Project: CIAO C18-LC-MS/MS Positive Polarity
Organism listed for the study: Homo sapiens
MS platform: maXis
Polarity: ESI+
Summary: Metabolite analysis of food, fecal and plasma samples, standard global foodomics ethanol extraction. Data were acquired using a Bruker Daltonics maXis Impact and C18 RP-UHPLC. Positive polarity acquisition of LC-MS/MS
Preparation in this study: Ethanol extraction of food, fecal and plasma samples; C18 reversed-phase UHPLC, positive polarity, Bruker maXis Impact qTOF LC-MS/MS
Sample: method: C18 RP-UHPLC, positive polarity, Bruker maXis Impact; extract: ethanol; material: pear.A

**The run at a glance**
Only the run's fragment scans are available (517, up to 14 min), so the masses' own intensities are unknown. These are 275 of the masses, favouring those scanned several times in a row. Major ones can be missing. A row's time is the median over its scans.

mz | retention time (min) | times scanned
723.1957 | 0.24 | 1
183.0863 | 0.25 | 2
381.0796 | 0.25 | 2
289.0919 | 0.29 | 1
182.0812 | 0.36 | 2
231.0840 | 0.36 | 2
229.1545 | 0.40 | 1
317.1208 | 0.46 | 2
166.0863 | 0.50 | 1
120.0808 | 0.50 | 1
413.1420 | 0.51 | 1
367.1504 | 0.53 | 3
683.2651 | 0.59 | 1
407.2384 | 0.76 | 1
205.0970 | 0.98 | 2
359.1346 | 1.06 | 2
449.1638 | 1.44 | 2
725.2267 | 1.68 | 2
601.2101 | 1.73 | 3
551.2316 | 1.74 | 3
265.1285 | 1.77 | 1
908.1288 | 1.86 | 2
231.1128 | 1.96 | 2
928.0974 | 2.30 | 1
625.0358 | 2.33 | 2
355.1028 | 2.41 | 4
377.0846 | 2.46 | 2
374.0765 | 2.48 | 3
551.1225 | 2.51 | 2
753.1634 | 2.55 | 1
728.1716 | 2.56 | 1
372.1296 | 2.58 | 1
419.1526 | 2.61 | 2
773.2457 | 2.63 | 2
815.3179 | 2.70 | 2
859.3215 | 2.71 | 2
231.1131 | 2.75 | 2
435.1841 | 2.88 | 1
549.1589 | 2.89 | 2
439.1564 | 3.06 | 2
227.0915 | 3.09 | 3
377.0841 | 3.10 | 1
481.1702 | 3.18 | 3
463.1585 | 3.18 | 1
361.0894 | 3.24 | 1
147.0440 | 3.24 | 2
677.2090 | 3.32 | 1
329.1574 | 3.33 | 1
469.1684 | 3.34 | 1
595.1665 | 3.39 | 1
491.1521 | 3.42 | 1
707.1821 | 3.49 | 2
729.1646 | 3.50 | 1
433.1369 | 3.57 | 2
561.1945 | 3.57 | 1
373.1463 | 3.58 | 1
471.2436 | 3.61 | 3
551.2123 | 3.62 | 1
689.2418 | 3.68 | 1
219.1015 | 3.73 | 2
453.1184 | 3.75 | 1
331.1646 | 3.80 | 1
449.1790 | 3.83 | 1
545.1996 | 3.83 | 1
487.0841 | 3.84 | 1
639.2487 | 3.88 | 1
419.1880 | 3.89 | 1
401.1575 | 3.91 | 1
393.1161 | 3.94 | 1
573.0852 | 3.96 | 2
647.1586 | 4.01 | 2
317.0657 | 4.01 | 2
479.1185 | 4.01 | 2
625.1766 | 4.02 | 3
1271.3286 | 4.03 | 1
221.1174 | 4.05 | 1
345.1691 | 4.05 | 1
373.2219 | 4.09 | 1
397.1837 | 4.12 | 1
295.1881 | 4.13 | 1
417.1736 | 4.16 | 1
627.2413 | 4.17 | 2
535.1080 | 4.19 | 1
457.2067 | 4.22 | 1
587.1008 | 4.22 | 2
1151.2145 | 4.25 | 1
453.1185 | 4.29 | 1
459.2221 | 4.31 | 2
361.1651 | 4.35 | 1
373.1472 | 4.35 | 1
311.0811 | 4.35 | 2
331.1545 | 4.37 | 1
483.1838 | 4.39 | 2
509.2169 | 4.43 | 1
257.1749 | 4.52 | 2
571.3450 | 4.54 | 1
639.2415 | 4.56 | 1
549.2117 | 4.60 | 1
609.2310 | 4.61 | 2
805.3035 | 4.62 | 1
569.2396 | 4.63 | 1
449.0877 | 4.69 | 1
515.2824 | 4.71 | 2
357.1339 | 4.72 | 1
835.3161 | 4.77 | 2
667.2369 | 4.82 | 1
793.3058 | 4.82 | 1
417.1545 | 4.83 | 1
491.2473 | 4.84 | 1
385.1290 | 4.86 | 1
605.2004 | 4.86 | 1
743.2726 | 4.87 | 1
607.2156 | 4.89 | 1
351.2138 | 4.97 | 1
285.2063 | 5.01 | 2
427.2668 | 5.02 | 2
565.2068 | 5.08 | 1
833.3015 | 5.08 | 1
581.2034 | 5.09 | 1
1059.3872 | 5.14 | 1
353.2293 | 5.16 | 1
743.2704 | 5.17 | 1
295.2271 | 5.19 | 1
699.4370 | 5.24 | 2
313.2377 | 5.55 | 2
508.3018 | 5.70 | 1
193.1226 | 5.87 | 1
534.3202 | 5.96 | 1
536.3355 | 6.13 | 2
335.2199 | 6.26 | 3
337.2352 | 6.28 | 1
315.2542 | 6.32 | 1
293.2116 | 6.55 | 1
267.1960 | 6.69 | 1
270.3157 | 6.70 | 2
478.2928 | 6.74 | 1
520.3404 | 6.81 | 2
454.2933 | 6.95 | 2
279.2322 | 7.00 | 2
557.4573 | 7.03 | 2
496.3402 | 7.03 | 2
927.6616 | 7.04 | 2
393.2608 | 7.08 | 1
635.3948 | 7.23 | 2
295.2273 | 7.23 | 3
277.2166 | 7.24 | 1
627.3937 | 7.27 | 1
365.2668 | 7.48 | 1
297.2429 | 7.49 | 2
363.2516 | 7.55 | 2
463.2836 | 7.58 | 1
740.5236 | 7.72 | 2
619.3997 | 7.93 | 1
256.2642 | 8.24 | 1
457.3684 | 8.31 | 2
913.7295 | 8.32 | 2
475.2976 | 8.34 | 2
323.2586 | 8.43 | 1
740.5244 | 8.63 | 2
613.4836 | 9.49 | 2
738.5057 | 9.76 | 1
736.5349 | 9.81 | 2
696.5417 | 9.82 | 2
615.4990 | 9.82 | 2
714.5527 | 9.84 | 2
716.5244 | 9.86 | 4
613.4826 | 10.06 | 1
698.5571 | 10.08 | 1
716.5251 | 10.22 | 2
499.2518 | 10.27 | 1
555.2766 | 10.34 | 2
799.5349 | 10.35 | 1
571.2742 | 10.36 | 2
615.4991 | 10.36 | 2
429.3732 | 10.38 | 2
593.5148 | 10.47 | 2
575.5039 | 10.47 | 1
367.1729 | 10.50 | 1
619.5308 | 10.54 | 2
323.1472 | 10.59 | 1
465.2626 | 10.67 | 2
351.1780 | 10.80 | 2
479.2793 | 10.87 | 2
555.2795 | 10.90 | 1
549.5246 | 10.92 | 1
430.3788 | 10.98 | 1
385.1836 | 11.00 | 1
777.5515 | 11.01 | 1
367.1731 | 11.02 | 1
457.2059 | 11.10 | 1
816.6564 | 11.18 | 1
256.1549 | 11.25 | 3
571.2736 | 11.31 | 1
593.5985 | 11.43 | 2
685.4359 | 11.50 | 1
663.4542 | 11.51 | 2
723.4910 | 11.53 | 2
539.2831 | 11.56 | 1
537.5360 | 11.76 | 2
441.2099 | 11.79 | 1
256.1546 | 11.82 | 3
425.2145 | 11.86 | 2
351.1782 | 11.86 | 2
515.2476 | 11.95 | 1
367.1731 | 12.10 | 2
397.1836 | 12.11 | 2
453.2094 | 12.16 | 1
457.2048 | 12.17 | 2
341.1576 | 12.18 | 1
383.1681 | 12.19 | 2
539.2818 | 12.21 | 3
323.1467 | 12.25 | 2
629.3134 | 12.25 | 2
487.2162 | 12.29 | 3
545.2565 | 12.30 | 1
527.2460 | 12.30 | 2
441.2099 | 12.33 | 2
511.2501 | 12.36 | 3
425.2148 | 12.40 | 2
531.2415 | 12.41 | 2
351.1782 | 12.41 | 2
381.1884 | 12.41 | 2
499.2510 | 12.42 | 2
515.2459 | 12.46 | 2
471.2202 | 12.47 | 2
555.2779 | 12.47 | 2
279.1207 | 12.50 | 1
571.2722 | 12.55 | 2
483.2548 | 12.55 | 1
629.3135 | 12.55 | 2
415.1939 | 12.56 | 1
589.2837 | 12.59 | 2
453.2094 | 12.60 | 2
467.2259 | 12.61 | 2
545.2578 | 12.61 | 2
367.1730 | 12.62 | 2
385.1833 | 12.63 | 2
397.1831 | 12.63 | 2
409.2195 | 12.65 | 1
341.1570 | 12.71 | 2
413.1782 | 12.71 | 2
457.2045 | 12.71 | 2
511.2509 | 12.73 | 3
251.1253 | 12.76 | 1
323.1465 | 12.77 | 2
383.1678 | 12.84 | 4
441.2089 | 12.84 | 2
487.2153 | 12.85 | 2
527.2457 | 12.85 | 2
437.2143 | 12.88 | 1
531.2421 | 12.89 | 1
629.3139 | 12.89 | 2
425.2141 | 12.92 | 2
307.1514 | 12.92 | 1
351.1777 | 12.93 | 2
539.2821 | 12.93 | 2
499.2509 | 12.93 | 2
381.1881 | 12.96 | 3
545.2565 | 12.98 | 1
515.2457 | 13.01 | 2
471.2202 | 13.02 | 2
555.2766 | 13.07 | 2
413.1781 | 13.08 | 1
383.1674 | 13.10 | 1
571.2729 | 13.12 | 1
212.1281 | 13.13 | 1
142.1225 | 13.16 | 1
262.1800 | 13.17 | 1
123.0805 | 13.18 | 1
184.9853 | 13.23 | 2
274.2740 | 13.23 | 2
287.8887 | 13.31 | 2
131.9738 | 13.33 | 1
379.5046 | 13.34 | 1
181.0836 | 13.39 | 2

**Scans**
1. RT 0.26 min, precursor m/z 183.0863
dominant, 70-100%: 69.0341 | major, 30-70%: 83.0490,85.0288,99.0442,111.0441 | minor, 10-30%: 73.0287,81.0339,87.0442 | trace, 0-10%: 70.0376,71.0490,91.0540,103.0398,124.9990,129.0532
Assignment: Level 3: C6H14O6 | [M+H]+ | Mannitol or isomer | OCC(O)C(O)C(O)C(O)CO.
Annotated peaks: m/z 111.0441 C6H7O2+ | m/z 103.0398 C4H7O3+ | m/z 99.0442 C5H7O2+ | m/z 87.0442 C4H7O2+ | m/z 85.0288 C4H5O2+ | m/z 83.0490 C5H7O+ | m/z 81.0339 C5H5O+ | m/z 73.0287 C3H5O2+ | m/z 71.0490 C4H7O+ | m/z 69.0341 C4H5O+

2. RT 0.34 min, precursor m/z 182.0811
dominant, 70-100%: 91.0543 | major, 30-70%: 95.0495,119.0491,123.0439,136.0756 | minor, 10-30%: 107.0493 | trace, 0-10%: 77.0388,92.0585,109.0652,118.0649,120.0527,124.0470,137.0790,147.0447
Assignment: Tyrosine, C9H11NO3, [M+H]+, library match (level 2). SMILES NC(Cc1ccc(O)cc1)C(=O)O.
Annotated peaks: m/z 147.0447 C9H7O2+ loss of H2O + NH3 | m/z 136.0756 C8H10NO+ tyrosine immonium | m/z 119.0491 C8H7O+ loss of CH5NO2 | m/z 118.0649 C8H8N+ loss of CH2O2 + H2O | m/z 109.0652 C7H9O+ loss of C2H3NO2 | m/z 107.0493 C7H7O+ hydroxybenzyl | m/z 95.0495 C6H7O+ loss of C3H5NO2 | m/z 91.0543 C7H7+ benzyl/tropylium | m/z 77.0388 C6H5+ phenyl

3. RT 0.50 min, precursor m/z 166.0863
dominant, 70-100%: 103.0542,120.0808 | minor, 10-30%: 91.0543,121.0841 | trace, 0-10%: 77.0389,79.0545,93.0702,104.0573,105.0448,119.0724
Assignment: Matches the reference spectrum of Phenylalanine. Formula C9H11NO2, ion [M+H]+, structure NC(Cc1ccccc1)C(=O)O.
Annotated peaks: m/z 120.0808 C8H10N+ phenylalanine immonium | m/z 103.0542 C8H7+ loss of CH5NO2 | m/z 93.0702 C7H9+ loss of C2H3NO2 | m/z 91.0543 C7H7+ benzyl/tropylium | m/z 79.0545 C6H7+ loss of C3H5NO2

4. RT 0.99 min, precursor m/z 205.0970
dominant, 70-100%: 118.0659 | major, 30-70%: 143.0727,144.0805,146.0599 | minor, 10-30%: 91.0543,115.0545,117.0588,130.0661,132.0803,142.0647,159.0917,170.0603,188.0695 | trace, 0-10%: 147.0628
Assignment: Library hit: Tryptophan; C11H12N2O2; [M+H]+; NC(Cc1c[nH]c2ccccc12)C(=O)O.
Annotated peaks: m/z 170.0603 C11H8NO+ loss of H2O + NH3 | m/z 159.0917 C10H11N2+ tryptophan immonium | m/z 146.0599 C9H8NO+ loss of C2H5NO | m/z 144.0805 C10H10N+ loss of CH3NO2 | m/z 143.0727 C10H9N+• | m/z 142.0647 C10H8N+ loss of CH5NO2 | m/z 132.0803 C9H10N+ loss of C2H3NO2 | m/z 130.0661 C9H8N+ indolylmethyl (quinolinium) | m/z 118.0659 C8H8N+ loss of C3H5NO2 | m/z 115.0545 C9H7+ loss of C2H6N2O2 | m/z 91.0543 C7H7+ loss of C4H6N2O2

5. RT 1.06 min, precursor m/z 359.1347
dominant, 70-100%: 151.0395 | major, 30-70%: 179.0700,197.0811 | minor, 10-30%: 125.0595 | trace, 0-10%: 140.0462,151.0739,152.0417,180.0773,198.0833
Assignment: Tentatively COc1cc(C(=O)CCOC2OC(CO)C(O)C(O)C2O)ccc1O or a related isomer (C16H22O9, [M+H]+).
Annotated peaks: m/z 197.0811 C10H13O4+ loss of C6H10O5 | m/z 179.0700 C10H11O3+ loss of C6H12O6 | m/z 151.0395 C8H7O3+ | m/z 125.0595 C7H9O2+
Structure candidates for C16H22O9 [M+H]+, most likely first: COc1cc(C(=O)CCOC2OC(CO)C(O)C(O)C2O)ccc1O, p=19% | none of these, p=81%

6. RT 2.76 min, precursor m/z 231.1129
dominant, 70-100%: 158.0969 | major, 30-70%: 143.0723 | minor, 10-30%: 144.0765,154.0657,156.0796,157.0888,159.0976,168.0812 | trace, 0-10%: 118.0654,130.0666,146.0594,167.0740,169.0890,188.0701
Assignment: [M+H]+ of Tetrahydroharman-3-carboxylic acid (C13H14N2O2); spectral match. CC1NC(C(=O)O)Cc2c1[nH]c1ccccc21.
Annotated peaks: m/z 188.0701 C11H10NO2+ loss of C2H5N | m/z 168.0812 C12H10N+ loss of CH5NO2 | m/z 158.0969 C11H12N+ loss of C2H3NO2 | m/z 157.0888 C11H11N+• | m/z 154.0657 C11H8N+ loss of C2H7NO2 | m/z 146.0594 C9H8NO+ loss of C4H7NO | m/z 143.0723 C10H9N+• | m/z 118.0654 C8H8N+ loss of C5H7NO2

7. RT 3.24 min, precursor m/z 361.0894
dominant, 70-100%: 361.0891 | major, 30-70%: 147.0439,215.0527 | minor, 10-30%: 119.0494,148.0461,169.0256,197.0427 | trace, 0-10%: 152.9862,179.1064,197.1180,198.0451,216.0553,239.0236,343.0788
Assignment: Level 3: C16H18O8 | [M+Na]+ | 1,3,4-trihydroxy-5-[(E)-3-(4-hydroxyphenyl)prop-2-enoyl]oxycyclohexane-1-carboxylic acid or isomer | O=C(C=Cc1ccc(O)cc1)OC1CC(O)(C(=O)O)CC(O)C1O.
Annotated peaks: m/z 361.0891 C16H18NaO8+ (precursor) | m/z 343.0788 C16H16NaO7+ loss of H2O | m/z 215.0527 C7H12NaO6+ loss of C9H6O2 | m/z 197.0427 C7H10NaO5+ loss of C9H8O3 | m/z 169.0256 C9H6NaO2+ loss of C7H12O6 | m/z 147.0439 C9H7O2+ | m/z 119.0494 C8H7O+

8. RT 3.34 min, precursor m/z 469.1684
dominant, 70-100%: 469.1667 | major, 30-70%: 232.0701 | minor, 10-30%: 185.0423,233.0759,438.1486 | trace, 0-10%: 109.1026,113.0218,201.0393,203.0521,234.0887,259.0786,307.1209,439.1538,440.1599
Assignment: Tentatively COc1cc(C=CCO)cc(OC)c1OC(CO)COC1OC(CO)C(O)C(O)C1O or a related isomer (C20H30O11, [M+Na]+). Likely class: Organooxygen compounds.
Annotated peaks: m/z 469.1667 C20H30NaO11+ (precursor) | m/z 438.1486 C19H27NaO10+• | m/z 259.0786 C9H16NaO7+ | m/z 234.0887 C13H14O4+• | m/z 232.0701 C11H13NaO4+• | m/z 203.0521 C6H12NaO6+ | m/z 201.0393 C8H9O6+ | m/z 185.0423 C6H10NaO5+ | m/z 113.0218 C3H6NaO3+

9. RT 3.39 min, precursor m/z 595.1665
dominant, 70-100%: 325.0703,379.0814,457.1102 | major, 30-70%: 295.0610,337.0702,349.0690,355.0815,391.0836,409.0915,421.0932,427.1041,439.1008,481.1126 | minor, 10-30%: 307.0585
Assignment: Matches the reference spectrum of Vicenin 2. Formula C27H30O15, ion [M+H]+, structure O=c1cc(-c2ccc(O)cc2)oc2c(C3OC(CO)C(O)C(O)C3O)c(O)c(C3OC(CO)C(O)C(O)C3O)c(O)c12. Could also be 5,7-dihydroxy-3-(4-hydroxyphenyl)-6,8-bis[3,4,5-trihydroxy-6-(hydroxymethyl)oxan-2-yl]chromen-4-one (O=c1c(-c2ccc(O)cc2)coc2c(C3OC(CO)C(O)C(O)C3O)c(O)c(C3OC(CO)C(O)C(O)C3O)c(O)c12).
Annotated peaks: m/z 481.1126 C25H21O10+ | m/z 427.1041 C22H19O9+ loss of C5H12O6 | m/z 355.0815 C19H15O7+ | m/z 337.0702 C19H13O6+ | m/z 325.0703 C18H13O6+ | m/z 295.0610 C17H11O5+

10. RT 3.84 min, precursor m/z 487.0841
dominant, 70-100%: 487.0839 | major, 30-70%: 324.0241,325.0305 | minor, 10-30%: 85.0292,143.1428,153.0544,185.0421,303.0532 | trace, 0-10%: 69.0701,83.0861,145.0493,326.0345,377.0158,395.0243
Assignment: [M+Na]+ of C21H20O12: Hyperoside, O=c1c(OC2OC(CO)C(O)C(O)C2O)c(-c2ccc(O)c(O)c2)oc2cc(O)cc(O)c12, or an isomer much like it. Likely class: Flavonoids.
Annotated peaks: m/z 487.0839 C21H20NaO12+ (precursor) | m/z 377.0158 C16H9O11+ loss of C5H11NaO | m/z 325.0305 C15H10NaO7+ loss of C6H10O5 | m/z 324.0241 C15H9NaO7+• | m/z 185.0421 C6H10NaO5+ | m/z 153.0544 C8H9O3+ | m/z 145.0493 C6H9O4+ | m/z 85.0292 C4H5O2+ | m/z 83.0861 C6H11+ | m/z 69.0701 C5H9+
Structure candidates for C21H20O12 [M+Na]+, most likely first: Hyperoside, O=c1c(OC2OC(CO)C(O)C(O)C2O)c(-c2ccc(O)c(O)c2)oc2cc(O)cc(O)c12, p=30% | Isoquercitroside, O=c1c(OC2OC(C(O)CO)C(O)C2O)c(-c2ccc(O)c(O)c2)oc2cc(O)cc(O)c12, p=8% | none of these, p=62%

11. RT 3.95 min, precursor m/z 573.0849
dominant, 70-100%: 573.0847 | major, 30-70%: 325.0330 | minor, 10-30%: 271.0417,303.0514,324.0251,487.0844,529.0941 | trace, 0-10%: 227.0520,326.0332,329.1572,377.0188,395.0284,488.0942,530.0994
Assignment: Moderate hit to Quercetin 3-O-malonylglucoside, O=C(O)CC(=O)OCC1OC(Oc2c(-c3ccc(O)c(O)c3)oc3cc(O)cc(O)c3c2=O)C(O)C(O)C1O; C24H22O15 as [M+Na]+. The formula is firmer than the structure.
Annotated peaks: m/z 573.0847 C24H22NaO15+ (precursor) | m/z 529.0941 C23H22NaO13+ loss of CO2 | m/z 487.0844 C21H20NaO12+ loss of C3H2O3 | m/z 303.0514 C15H11O7+ | m/z 271.0417 C9H12NaO8+ | m/z 227.0520 C8H12NaO6+

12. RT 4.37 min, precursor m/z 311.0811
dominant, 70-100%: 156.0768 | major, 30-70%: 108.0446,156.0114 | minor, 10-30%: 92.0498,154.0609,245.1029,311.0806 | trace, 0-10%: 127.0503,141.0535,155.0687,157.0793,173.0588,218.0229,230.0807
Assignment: [M+H]+ of C12H14N4O4S, probably Sulfadimethoxine, COc1cc(NS(=O)(=O)c2ccc(N)cc2)nc(OC)n1.
Annotated peaks: m/z 311.0806 C12H15N4O4S+ (precursor) | m/z 245.1029 C12H13N4O2+ loss of H2O2S | m/z 218.0229 C6H8N3O4S+ loss of C6H7N | m/z 156.0768 C6H10N3O2+ loss of C6H5NO2S | m/z 156.0114 C6H6NO2S+ loss of C6H9N3O2 | m/z 154.0609 C6H8N3O2+ loss of C6H7NO2S | m/z 108.0446 C6H6NO+ | m/z 92.0498 C6H6N+
Structure candidates for C12H14N4O4S [M+H]+, most likely first: Sulfadimethoxine, COc1cc(NS(=O)(=O)c2ccc(N)cc2)nc(OC)n1, p=79% | sulphamoprine, COc1cc(OC)nc(NS(=O)(=O)c2ccc(N)cc2)n1, p=9% | Sulfadoxine, COc1ncnc(NS(=O)(=O)c2ccc(N)cc2)c1OC, p=5% | none of these, p=7%

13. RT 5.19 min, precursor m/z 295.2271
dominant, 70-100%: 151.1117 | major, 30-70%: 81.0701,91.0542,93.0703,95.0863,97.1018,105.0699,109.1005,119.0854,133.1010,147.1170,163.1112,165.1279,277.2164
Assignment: Tentatively the lipid FA 18:3;O (C18H30O3, [M+H]+).
Annotated peaks: m/z 277.2164 C18H29O2+ loss of H2O | m/z 165.1279 C11H17O+ loss of C7H14O2 | m/z 163.1112 C11H15O+ loss of C7H16O2 | m/z 151.1117 C10H15O+ loss of C8H16O2 | m/z 147.1170 C11H15+ loss of C7H16O3 | m/z 133.1010 C10H13+ loss of C8H18O3 | m/z 119.0854 C9H11+ loss of C9H20O3 | m/z 109.1005 C8H13+ loss of C10H18O3 | m/z 105.0699 C8H9+ loss of C10H22O3 | m/z 97.1018 C7H13+ loss of C11H18O3 | m/z 95.0863 C7H11+ | m/z 93.0703 C7H9+ | m/z 91.0542 C7H7+ | m/z 81.0701 C6H9+

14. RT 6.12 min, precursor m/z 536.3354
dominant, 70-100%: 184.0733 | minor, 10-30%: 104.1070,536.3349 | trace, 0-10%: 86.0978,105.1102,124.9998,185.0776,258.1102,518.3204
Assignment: Tentatively the lipid LPC 18:2;O (C26H50NO8P, [M+H]+).
Annotated peaks: m/z 536.3349 C26H51NO8P+ (precursor) | m/z 184.0733 C5H15NO4P+ | m/z 124.9998 C2H6O4P+ | m/z 104.1070 C5H14NO+

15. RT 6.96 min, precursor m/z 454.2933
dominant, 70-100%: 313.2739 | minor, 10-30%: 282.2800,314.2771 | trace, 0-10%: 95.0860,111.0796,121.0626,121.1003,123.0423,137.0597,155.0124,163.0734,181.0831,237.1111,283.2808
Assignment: lysophosphatidylethanolamine; LPE 16:0; C21H44NO7P; [M+H]+. Branching and the place of the chain on the backbone are not determined.
Annotated peaks: m/z 313.2739 C19H37O3+ loss of C2H8NO4P | m/z 282.2800 C18H36NO+ loss of C3H9O6P | m/z 121.1003 C9H13+ | m/z 111.0796 C7H11O+ | m/z 95.0860 C7H11+

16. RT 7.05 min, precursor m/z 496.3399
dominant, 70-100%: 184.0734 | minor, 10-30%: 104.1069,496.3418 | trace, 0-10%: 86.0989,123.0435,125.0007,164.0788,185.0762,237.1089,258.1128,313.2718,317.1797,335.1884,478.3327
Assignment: [M+H]+ of LPC 16:0, C24H50NO7P (rule-based lipid annotation).
Annotated peaks: m/z 496.3418 C24H51NO7P+ (precursor) | m/z 184.0734 C5H15NO4P+ | m/z 125.0007 C2H6O4P+ | m/z 104.1069 C5H14NO+

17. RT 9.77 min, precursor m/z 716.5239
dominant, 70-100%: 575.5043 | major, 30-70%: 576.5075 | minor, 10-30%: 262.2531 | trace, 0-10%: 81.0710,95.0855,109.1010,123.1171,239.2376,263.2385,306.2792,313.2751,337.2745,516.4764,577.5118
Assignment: phosphatidylethanolamine; PE 34:2; C39H74NO8P; [M+H]+.
Annotated peaks: m/z 575.5043 C37H67O4+ loss of C2H8NO4P | m/z 306.2792 C20H36NO+ | m/z 262.2531 C18H32N+ | m/z 239.2376 C16H31O+ | m/z 95.0855 C7H11+

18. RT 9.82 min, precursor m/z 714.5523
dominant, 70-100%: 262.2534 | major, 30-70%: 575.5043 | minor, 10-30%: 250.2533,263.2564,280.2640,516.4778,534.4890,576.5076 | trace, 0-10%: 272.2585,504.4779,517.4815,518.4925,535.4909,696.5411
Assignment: Tentatively the lipid HexCer 34:2;O3 (C40H75NO9, [M+H]+).
Annotated peaks: m/z 696.5411 C40H74NO8+ loss of H2O | m/z 575.5043 C37H67O4+ loss of C3H9NO5 | m/z 534.4890 C34H64NO3+ loss of C6H12O6 | m/z 518.4925 C34H64NO2+ loss of C6H12O7 | m/z 516.4778 C34H62NO2+ loss of C6H14O7 | m/z 504.4779 C33H62NO2+ | m/z 280.2640 C18H34NO+ | m/z 272.2585 C16H34NO2+ | m/z 262.2534 C18H32N+ | m/z 250.2533 C17H32N+

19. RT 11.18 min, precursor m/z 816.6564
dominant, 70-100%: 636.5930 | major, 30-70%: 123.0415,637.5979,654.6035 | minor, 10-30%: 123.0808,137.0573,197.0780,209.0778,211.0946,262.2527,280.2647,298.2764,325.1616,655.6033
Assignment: Probably HexCer 40:1;O4, C46H89NO10, as [M+H]+.
Annotated peaks: m/z 655.6033 C44H79O3+ | m/z 654.6035 C40H80NO5+ loss of C6H10O5 | m/z 636.5930 C40H78NO4+ loss of C6H12O6 | m/z 280.2647 C18H34NO+ | m/z 262.2527 C18H32N+ | m/z 123.0808 C8H11O+

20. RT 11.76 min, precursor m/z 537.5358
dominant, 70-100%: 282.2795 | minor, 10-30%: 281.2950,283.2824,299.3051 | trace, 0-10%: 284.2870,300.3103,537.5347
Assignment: Tentatively N-[2-(hexadecanoylamino)ethyl]hexadecanamide, CCCCCCCCCCCCCCCC(=O)NCCNC(=O)CCCCCCCCCCCCCCC or a related isomer (C34H68N2O2, [M+H]+).
Annotated peaks: m/z 537.5347 C34H69N2O2+ (precursor) | m/z 299.3051 C18H39N2O+ | m/z 282.2795 C18H36NO+ | m/z 281.2950 C18H37N2+

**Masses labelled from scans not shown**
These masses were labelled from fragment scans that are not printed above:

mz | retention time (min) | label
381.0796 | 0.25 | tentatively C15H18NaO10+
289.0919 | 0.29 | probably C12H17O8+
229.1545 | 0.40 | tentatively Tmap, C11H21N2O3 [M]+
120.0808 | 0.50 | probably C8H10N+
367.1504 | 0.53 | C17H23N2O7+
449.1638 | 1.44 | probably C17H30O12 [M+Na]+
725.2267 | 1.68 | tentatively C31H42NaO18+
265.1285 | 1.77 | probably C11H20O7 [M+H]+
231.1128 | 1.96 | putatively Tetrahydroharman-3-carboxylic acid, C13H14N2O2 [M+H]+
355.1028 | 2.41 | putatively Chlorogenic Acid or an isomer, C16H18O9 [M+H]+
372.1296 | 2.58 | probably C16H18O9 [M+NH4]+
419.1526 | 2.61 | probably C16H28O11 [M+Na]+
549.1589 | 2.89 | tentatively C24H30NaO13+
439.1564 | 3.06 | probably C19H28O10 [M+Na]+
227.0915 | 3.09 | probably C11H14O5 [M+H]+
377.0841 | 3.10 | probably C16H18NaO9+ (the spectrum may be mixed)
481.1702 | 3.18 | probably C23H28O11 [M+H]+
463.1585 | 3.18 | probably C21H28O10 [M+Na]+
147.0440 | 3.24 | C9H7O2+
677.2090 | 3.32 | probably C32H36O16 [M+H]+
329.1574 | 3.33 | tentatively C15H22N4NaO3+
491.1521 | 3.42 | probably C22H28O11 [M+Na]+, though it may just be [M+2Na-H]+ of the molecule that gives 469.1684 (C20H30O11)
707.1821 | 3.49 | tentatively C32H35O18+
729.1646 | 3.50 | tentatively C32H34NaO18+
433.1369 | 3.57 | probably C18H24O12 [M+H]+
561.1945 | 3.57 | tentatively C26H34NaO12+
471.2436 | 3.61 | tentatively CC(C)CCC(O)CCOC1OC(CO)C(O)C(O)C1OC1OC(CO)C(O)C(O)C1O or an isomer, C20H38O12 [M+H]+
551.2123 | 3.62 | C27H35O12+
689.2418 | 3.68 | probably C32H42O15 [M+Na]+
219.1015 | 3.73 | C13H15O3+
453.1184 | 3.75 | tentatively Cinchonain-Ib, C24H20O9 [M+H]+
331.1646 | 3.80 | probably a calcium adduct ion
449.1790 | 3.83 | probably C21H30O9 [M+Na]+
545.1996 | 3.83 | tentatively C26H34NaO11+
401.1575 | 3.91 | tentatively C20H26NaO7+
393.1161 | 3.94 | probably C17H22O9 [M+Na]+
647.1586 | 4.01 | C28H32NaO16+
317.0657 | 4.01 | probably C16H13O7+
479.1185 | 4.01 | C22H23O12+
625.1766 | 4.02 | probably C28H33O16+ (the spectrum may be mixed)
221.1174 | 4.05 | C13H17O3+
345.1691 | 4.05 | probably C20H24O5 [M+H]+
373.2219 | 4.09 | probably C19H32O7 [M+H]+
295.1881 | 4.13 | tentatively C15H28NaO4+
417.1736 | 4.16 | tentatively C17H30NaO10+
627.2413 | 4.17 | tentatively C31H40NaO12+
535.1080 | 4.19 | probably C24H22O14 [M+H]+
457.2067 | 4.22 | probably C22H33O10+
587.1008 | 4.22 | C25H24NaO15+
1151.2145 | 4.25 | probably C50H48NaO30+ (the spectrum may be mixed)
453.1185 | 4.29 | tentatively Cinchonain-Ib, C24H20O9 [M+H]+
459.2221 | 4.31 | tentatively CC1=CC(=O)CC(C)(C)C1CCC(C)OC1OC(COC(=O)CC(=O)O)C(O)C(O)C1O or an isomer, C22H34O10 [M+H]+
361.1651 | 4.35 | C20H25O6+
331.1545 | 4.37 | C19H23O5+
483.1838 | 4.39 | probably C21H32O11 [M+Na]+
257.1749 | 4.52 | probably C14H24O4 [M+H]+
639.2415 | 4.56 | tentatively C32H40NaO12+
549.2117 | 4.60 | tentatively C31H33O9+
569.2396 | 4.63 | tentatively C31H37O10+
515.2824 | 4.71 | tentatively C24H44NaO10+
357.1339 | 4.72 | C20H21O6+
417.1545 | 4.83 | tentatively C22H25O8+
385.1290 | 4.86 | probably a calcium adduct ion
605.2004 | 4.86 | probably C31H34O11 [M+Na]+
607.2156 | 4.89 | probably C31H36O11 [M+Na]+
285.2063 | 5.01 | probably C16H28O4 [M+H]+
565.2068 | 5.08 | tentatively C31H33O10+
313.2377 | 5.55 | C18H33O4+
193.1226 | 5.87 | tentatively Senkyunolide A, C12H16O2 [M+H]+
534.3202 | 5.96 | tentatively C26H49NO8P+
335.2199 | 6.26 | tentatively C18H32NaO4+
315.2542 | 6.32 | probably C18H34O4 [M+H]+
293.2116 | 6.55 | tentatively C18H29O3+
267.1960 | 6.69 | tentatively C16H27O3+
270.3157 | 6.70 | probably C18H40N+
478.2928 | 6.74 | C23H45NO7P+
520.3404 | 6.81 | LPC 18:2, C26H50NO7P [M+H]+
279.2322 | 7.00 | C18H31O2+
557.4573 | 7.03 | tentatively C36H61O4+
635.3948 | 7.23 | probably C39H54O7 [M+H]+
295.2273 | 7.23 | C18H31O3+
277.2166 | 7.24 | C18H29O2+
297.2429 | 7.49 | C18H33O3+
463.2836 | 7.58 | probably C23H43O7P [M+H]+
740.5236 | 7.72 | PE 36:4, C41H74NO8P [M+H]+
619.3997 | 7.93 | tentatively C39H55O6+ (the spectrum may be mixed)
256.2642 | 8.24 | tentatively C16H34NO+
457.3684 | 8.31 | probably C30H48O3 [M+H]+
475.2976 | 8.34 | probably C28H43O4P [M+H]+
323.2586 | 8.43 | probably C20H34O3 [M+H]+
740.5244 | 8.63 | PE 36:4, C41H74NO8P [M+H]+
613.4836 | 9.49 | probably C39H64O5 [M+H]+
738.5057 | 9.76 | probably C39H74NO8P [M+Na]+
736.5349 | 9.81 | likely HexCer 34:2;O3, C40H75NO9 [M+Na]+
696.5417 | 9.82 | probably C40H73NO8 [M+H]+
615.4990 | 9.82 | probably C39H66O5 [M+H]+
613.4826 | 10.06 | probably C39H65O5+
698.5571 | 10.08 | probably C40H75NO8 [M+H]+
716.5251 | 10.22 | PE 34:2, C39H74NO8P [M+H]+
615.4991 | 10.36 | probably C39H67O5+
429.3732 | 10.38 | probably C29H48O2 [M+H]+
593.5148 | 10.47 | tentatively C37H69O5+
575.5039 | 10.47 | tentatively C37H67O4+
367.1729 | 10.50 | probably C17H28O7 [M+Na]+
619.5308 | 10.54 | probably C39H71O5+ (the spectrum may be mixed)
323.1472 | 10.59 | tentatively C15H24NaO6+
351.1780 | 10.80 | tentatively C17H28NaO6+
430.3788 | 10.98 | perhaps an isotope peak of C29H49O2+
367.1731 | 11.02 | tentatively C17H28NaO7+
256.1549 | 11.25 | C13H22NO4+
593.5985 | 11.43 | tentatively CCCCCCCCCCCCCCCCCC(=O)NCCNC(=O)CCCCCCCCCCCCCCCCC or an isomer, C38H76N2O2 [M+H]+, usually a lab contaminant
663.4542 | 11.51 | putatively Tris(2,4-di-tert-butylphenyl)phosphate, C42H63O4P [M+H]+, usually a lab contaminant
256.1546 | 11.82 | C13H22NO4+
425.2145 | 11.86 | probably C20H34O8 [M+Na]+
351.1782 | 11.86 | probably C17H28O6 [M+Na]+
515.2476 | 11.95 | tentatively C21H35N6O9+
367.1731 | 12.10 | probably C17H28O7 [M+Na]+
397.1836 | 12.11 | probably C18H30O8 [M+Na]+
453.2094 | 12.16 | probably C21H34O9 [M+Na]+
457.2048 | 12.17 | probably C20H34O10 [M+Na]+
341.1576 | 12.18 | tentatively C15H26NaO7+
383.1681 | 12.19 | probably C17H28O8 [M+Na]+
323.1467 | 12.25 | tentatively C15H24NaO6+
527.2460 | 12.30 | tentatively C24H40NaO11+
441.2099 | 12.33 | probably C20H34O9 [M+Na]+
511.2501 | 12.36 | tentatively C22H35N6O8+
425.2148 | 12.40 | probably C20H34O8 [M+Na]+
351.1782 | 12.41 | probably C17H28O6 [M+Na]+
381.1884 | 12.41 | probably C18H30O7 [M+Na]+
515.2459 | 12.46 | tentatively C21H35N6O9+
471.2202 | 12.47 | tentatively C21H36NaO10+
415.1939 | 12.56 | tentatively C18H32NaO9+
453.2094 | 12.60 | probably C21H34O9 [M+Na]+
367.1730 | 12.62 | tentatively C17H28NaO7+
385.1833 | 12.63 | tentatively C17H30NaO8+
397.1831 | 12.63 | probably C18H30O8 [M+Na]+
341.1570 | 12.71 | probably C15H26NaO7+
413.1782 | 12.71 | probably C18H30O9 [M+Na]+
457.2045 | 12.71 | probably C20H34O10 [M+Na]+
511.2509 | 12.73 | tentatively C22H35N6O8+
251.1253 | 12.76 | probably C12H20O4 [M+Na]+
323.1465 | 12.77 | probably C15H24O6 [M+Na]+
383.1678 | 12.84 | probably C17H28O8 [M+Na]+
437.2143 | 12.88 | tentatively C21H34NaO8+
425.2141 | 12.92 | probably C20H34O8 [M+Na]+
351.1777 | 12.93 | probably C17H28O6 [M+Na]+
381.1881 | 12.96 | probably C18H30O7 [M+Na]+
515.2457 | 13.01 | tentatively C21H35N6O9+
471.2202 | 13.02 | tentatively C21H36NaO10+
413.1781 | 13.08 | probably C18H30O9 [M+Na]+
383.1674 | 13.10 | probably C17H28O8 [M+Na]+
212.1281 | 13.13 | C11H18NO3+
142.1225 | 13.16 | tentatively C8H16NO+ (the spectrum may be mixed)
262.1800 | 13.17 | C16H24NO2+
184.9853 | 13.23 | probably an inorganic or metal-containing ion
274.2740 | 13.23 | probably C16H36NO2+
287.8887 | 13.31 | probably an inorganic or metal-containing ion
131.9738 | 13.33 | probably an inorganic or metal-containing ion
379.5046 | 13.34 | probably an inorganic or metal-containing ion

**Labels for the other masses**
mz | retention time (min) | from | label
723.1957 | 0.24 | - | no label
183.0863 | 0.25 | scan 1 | tentatively Mannitol or an isomer, C6H14O6 [M+H]+
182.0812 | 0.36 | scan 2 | putatively Tyrosine, C9H11NO3 [M+H]+
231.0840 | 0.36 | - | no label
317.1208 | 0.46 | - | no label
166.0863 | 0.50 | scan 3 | putatively Phenylalanine, C9H11NO2 [M+H]+
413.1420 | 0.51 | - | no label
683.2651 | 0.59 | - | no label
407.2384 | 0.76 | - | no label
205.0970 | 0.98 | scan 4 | putatively Tryptophan, C11H12N2O2 [M+H]+
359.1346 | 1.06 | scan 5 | tentatively COc1cc(C(=O)CCOC2OC(CO)C(O)C(O)C2O)ccc1O or an isomer, C16H22O9 [M+H]+
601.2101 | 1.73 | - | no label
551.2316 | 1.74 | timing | probably [2M+Na]+ of the molecule that gives 265.1285 (C11H20O7)
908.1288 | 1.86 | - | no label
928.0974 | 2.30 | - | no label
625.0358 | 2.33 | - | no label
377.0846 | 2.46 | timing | probably [M+Na]+ of the molecule that gives 355.1028 (putatively Chlorogenic Acid or an isomer)
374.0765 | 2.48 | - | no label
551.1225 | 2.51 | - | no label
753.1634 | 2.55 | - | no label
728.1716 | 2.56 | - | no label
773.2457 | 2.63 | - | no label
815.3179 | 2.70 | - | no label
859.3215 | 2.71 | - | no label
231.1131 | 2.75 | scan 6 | putatively Tetrahydroharman-3-carboxylic acid, C13H14N2O2 [M+H]+
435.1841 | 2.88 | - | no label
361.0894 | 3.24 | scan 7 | tentatively 1,3,4-trihydroxy-5-[(E)-3-(4-hydroxyphenyl)prop-2-enoyl]oxycyclohexane-1-carboxylic acid or an isomer, C16H18O8 [M+Na]+
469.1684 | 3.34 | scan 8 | tentatively COc1cc(C=CCO)cc(OC)c1OC(CO)COC1OC(CO)C(O)C(O)C1O or an isomer, C20H30O11 [M+Na]+
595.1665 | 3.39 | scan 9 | putatively Vicenin 2 or an isomer, C27H30O15 [M+H]+
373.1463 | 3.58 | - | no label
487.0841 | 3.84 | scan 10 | Hyperoside or an isomer, C21H20O12 [M+Na]+
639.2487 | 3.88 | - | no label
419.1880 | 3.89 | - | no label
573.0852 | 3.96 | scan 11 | tentatively Quercetin 3-O-malonylglucoside or an isomer, C24H22O15 [M+Na]+
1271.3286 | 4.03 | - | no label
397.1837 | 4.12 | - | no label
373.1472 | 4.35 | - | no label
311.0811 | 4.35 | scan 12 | likely Sulfadimethoxine, C12H14N4O4S [M+H]+, often an added standard
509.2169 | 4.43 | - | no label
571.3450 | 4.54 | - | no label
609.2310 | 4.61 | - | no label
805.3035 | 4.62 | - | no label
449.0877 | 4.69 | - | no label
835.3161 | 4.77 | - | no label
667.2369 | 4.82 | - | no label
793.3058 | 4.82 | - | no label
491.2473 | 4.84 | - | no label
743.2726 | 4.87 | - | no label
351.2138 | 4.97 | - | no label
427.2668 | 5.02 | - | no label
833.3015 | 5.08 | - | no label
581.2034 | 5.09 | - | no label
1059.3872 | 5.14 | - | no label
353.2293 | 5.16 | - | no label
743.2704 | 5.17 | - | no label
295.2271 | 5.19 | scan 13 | tentatively FA 18:3;O, C18H30O3 [M+H]+
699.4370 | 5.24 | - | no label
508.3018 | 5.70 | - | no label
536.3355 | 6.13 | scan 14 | tentatively LPC 18:2;O, C26H50NO8P [M+H]+
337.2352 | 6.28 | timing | probably [M+Na]+ of the molecule that gives 315.2542 (C18H34O4)
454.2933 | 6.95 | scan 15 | LPE 16:0, C21H44NO7P [M+H]+
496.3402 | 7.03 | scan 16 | LPC 16:0, C24H50NO7P [M+H]+
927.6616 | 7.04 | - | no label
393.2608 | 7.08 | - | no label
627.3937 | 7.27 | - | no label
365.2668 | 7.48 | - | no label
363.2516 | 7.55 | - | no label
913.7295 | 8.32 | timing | probably [2M+H]+ of the molecule that gives 457.3684 (C30H48O3)
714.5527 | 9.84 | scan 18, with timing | probably [M+H]+ of the molecule that gives 736.5349 (likely HexCer 34:2;O3)
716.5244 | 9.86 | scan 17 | PE 34:2, C39H74NO8P [M+H]+
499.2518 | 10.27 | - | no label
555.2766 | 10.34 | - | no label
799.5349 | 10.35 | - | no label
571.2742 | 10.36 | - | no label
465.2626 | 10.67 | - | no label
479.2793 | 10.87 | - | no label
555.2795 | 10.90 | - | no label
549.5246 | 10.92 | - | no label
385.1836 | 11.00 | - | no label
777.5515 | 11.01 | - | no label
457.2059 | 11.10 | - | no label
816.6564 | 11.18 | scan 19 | likely HexCer 40:1;O4, C46H89NO10 [M+H]+
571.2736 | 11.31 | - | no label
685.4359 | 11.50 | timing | probably [M+Na]+ of the molecule that gives 663.4542 (putatively Tris(2,4-di-tert-butylphenyl)phosphate), usually a lab contaminant
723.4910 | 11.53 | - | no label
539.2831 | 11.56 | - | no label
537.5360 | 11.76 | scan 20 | tentatively N-[2-(hexadecanoylamino)ethyl]hexadecanamide or an isomer, C34H68N2O2 [M+H]+, usually a lab contaminant
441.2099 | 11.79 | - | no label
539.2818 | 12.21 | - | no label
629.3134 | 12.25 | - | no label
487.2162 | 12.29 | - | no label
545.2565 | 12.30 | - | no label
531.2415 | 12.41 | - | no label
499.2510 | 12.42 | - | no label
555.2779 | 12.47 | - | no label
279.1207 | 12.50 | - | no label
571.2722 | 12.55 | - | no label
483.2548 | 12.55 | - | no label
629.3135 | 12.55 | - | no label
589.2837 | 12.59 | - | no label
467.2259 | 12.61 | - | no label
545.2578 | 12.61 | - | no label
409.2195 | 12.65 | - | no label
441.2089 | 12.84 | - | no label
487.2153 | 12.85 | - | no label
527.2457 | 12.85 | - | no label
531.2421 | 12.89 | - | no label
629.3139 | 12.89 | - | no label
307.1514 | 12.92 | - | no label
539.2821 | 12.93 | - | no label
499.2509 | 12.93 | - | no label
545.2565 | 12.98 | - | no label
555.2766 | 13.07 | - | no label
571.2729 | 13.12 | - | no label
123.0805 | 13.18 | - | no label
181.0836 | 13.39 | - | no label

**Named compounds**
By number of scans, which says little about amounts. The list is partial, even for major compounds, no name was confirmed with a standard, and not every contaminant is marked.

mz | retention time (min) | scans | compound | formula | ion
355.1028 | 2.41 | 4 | putatively Chlorogenic Acid or an isomer | C16H18O9 | [M+H]+
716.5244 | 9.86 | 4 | PE 34:2 | C39H74NO8P | [M+H]+
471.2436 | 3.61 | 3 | tentatively CC(C)CCC(O)CCOC1OC(CO)C(O)C(O)C1OC1OC(CO)C(O)C(O)C1O or an isomer | C20H38O12 | [M+H]+
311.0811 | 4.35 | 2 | likely Sulfadimethoxine, often an added standard | C12H14N4O4S | [M+H]+
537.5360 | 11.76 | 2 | tentatively N-[2-(hexadecanoylamino)ethyl]hexadecanamide or an isomer, usually a lab contaminant | C34H68N2O2 | [M+H]+
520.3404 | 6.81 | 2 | LPC 18:2 | C26H50NO7P | [M+H]+
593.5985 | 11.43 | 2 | tentatively CCCCCCCCCCCCCCCCCC(=O)NCCNC(=O)CCCCCCCCCCCCCCCCC or an isomer, usually a lab contaminant | C38H76N2O2 | [M+H]+
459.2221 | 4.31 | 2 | tentatively CC1=CC(=O)CC(C)(C)C1CCC(C)OC1OC(COC(=O)CC(=O)O)C(O)C(O)C1O or an isomer | C22H34O10 | [M+H]+
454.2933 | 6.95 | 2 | LPE 16:0 | C21H44NO7P | [M+H]+
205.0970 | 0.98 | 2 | putatively Tryptophan | C11H12N2O2 | [M+H]+
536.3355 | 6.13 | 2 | tentatively LPC 18:2;O | C26H50NO8P | [M+H]+
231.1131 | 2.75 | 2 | putatively Tetrahydroharman-3-carboxylic acid | C13H14N2O2 | [M+H]+
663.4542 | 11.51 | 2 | putatively Tris(2,4-di-tert-butylphenyl)phosphate, usually a lab contaminant | C42H63O4P | [M+H]+
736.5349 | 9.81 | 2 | likely HexCer 34:2;O3 | C40H75NO9 | [M+Na]+
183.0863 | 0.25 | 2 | tentatively Mannitol or an isomer | C6H14O6 | [M+H]+
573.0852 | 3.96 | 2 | tentatively Quercetin 3-O-malonylglucoside or an isomer | C24H22O15 | [M+Na]+
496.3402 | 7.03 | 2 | LPC 16:0 | C24H50NO7P | [M+H]+
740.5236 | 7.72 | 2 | PE 36:4 | C41H74NO8P | [M+H]+
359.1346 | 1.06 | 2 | tentatively COc1cc(C(=O)CCOC2OC(CO)C(O)C(O)C2O)ccc1O or an isomer | C16H22O9 | [M+H]+
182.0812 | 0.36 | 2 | putatively Tyrosine | C9H11NO3 | [M+H]+
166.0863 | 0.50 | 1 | putatively Phenylalanine | C9H11NO2 | [M+H]+
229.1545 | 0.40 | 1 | tentatively Tmap | C11H21N2O3 | [M]+
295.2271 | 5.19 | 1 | tentatively FA 18:3;O | C18H30O3 | [M+H]+
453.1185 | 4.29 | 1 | tentatively Cinchonain-Ib | C24H20O9 | [M+H]+
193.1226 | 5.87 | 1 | tentatively Senkyunolide A | C12H16O2 | [M+H]+
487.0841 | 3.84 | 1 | Hyperoside or an isomer | C21H20O12 | [M+Na]+
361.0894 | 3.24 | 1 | tentatively 1,3,4-trihydroxy-5-[(E)-3-(4-hydroxyphenyl)prop-2-enoyl]oxycyclohexane-1-carboxylic acid or an isomer | C16H18O8 | [M+Na]+
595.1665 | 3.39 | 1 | putatively Vicenin 2 or an isomer | C27H30O15 | [M+H]+
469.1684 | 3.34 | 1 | tentatively COc1cc(C=CCO)cc(OC)c1OC(CO)COC1OC(CO)C(O)C(O)C1O or an isomer | C20H30O11 | [M+Na]+
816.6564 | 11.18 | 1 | likely HexCer 40:1;O4 | C46H89NO10 | [M+H]+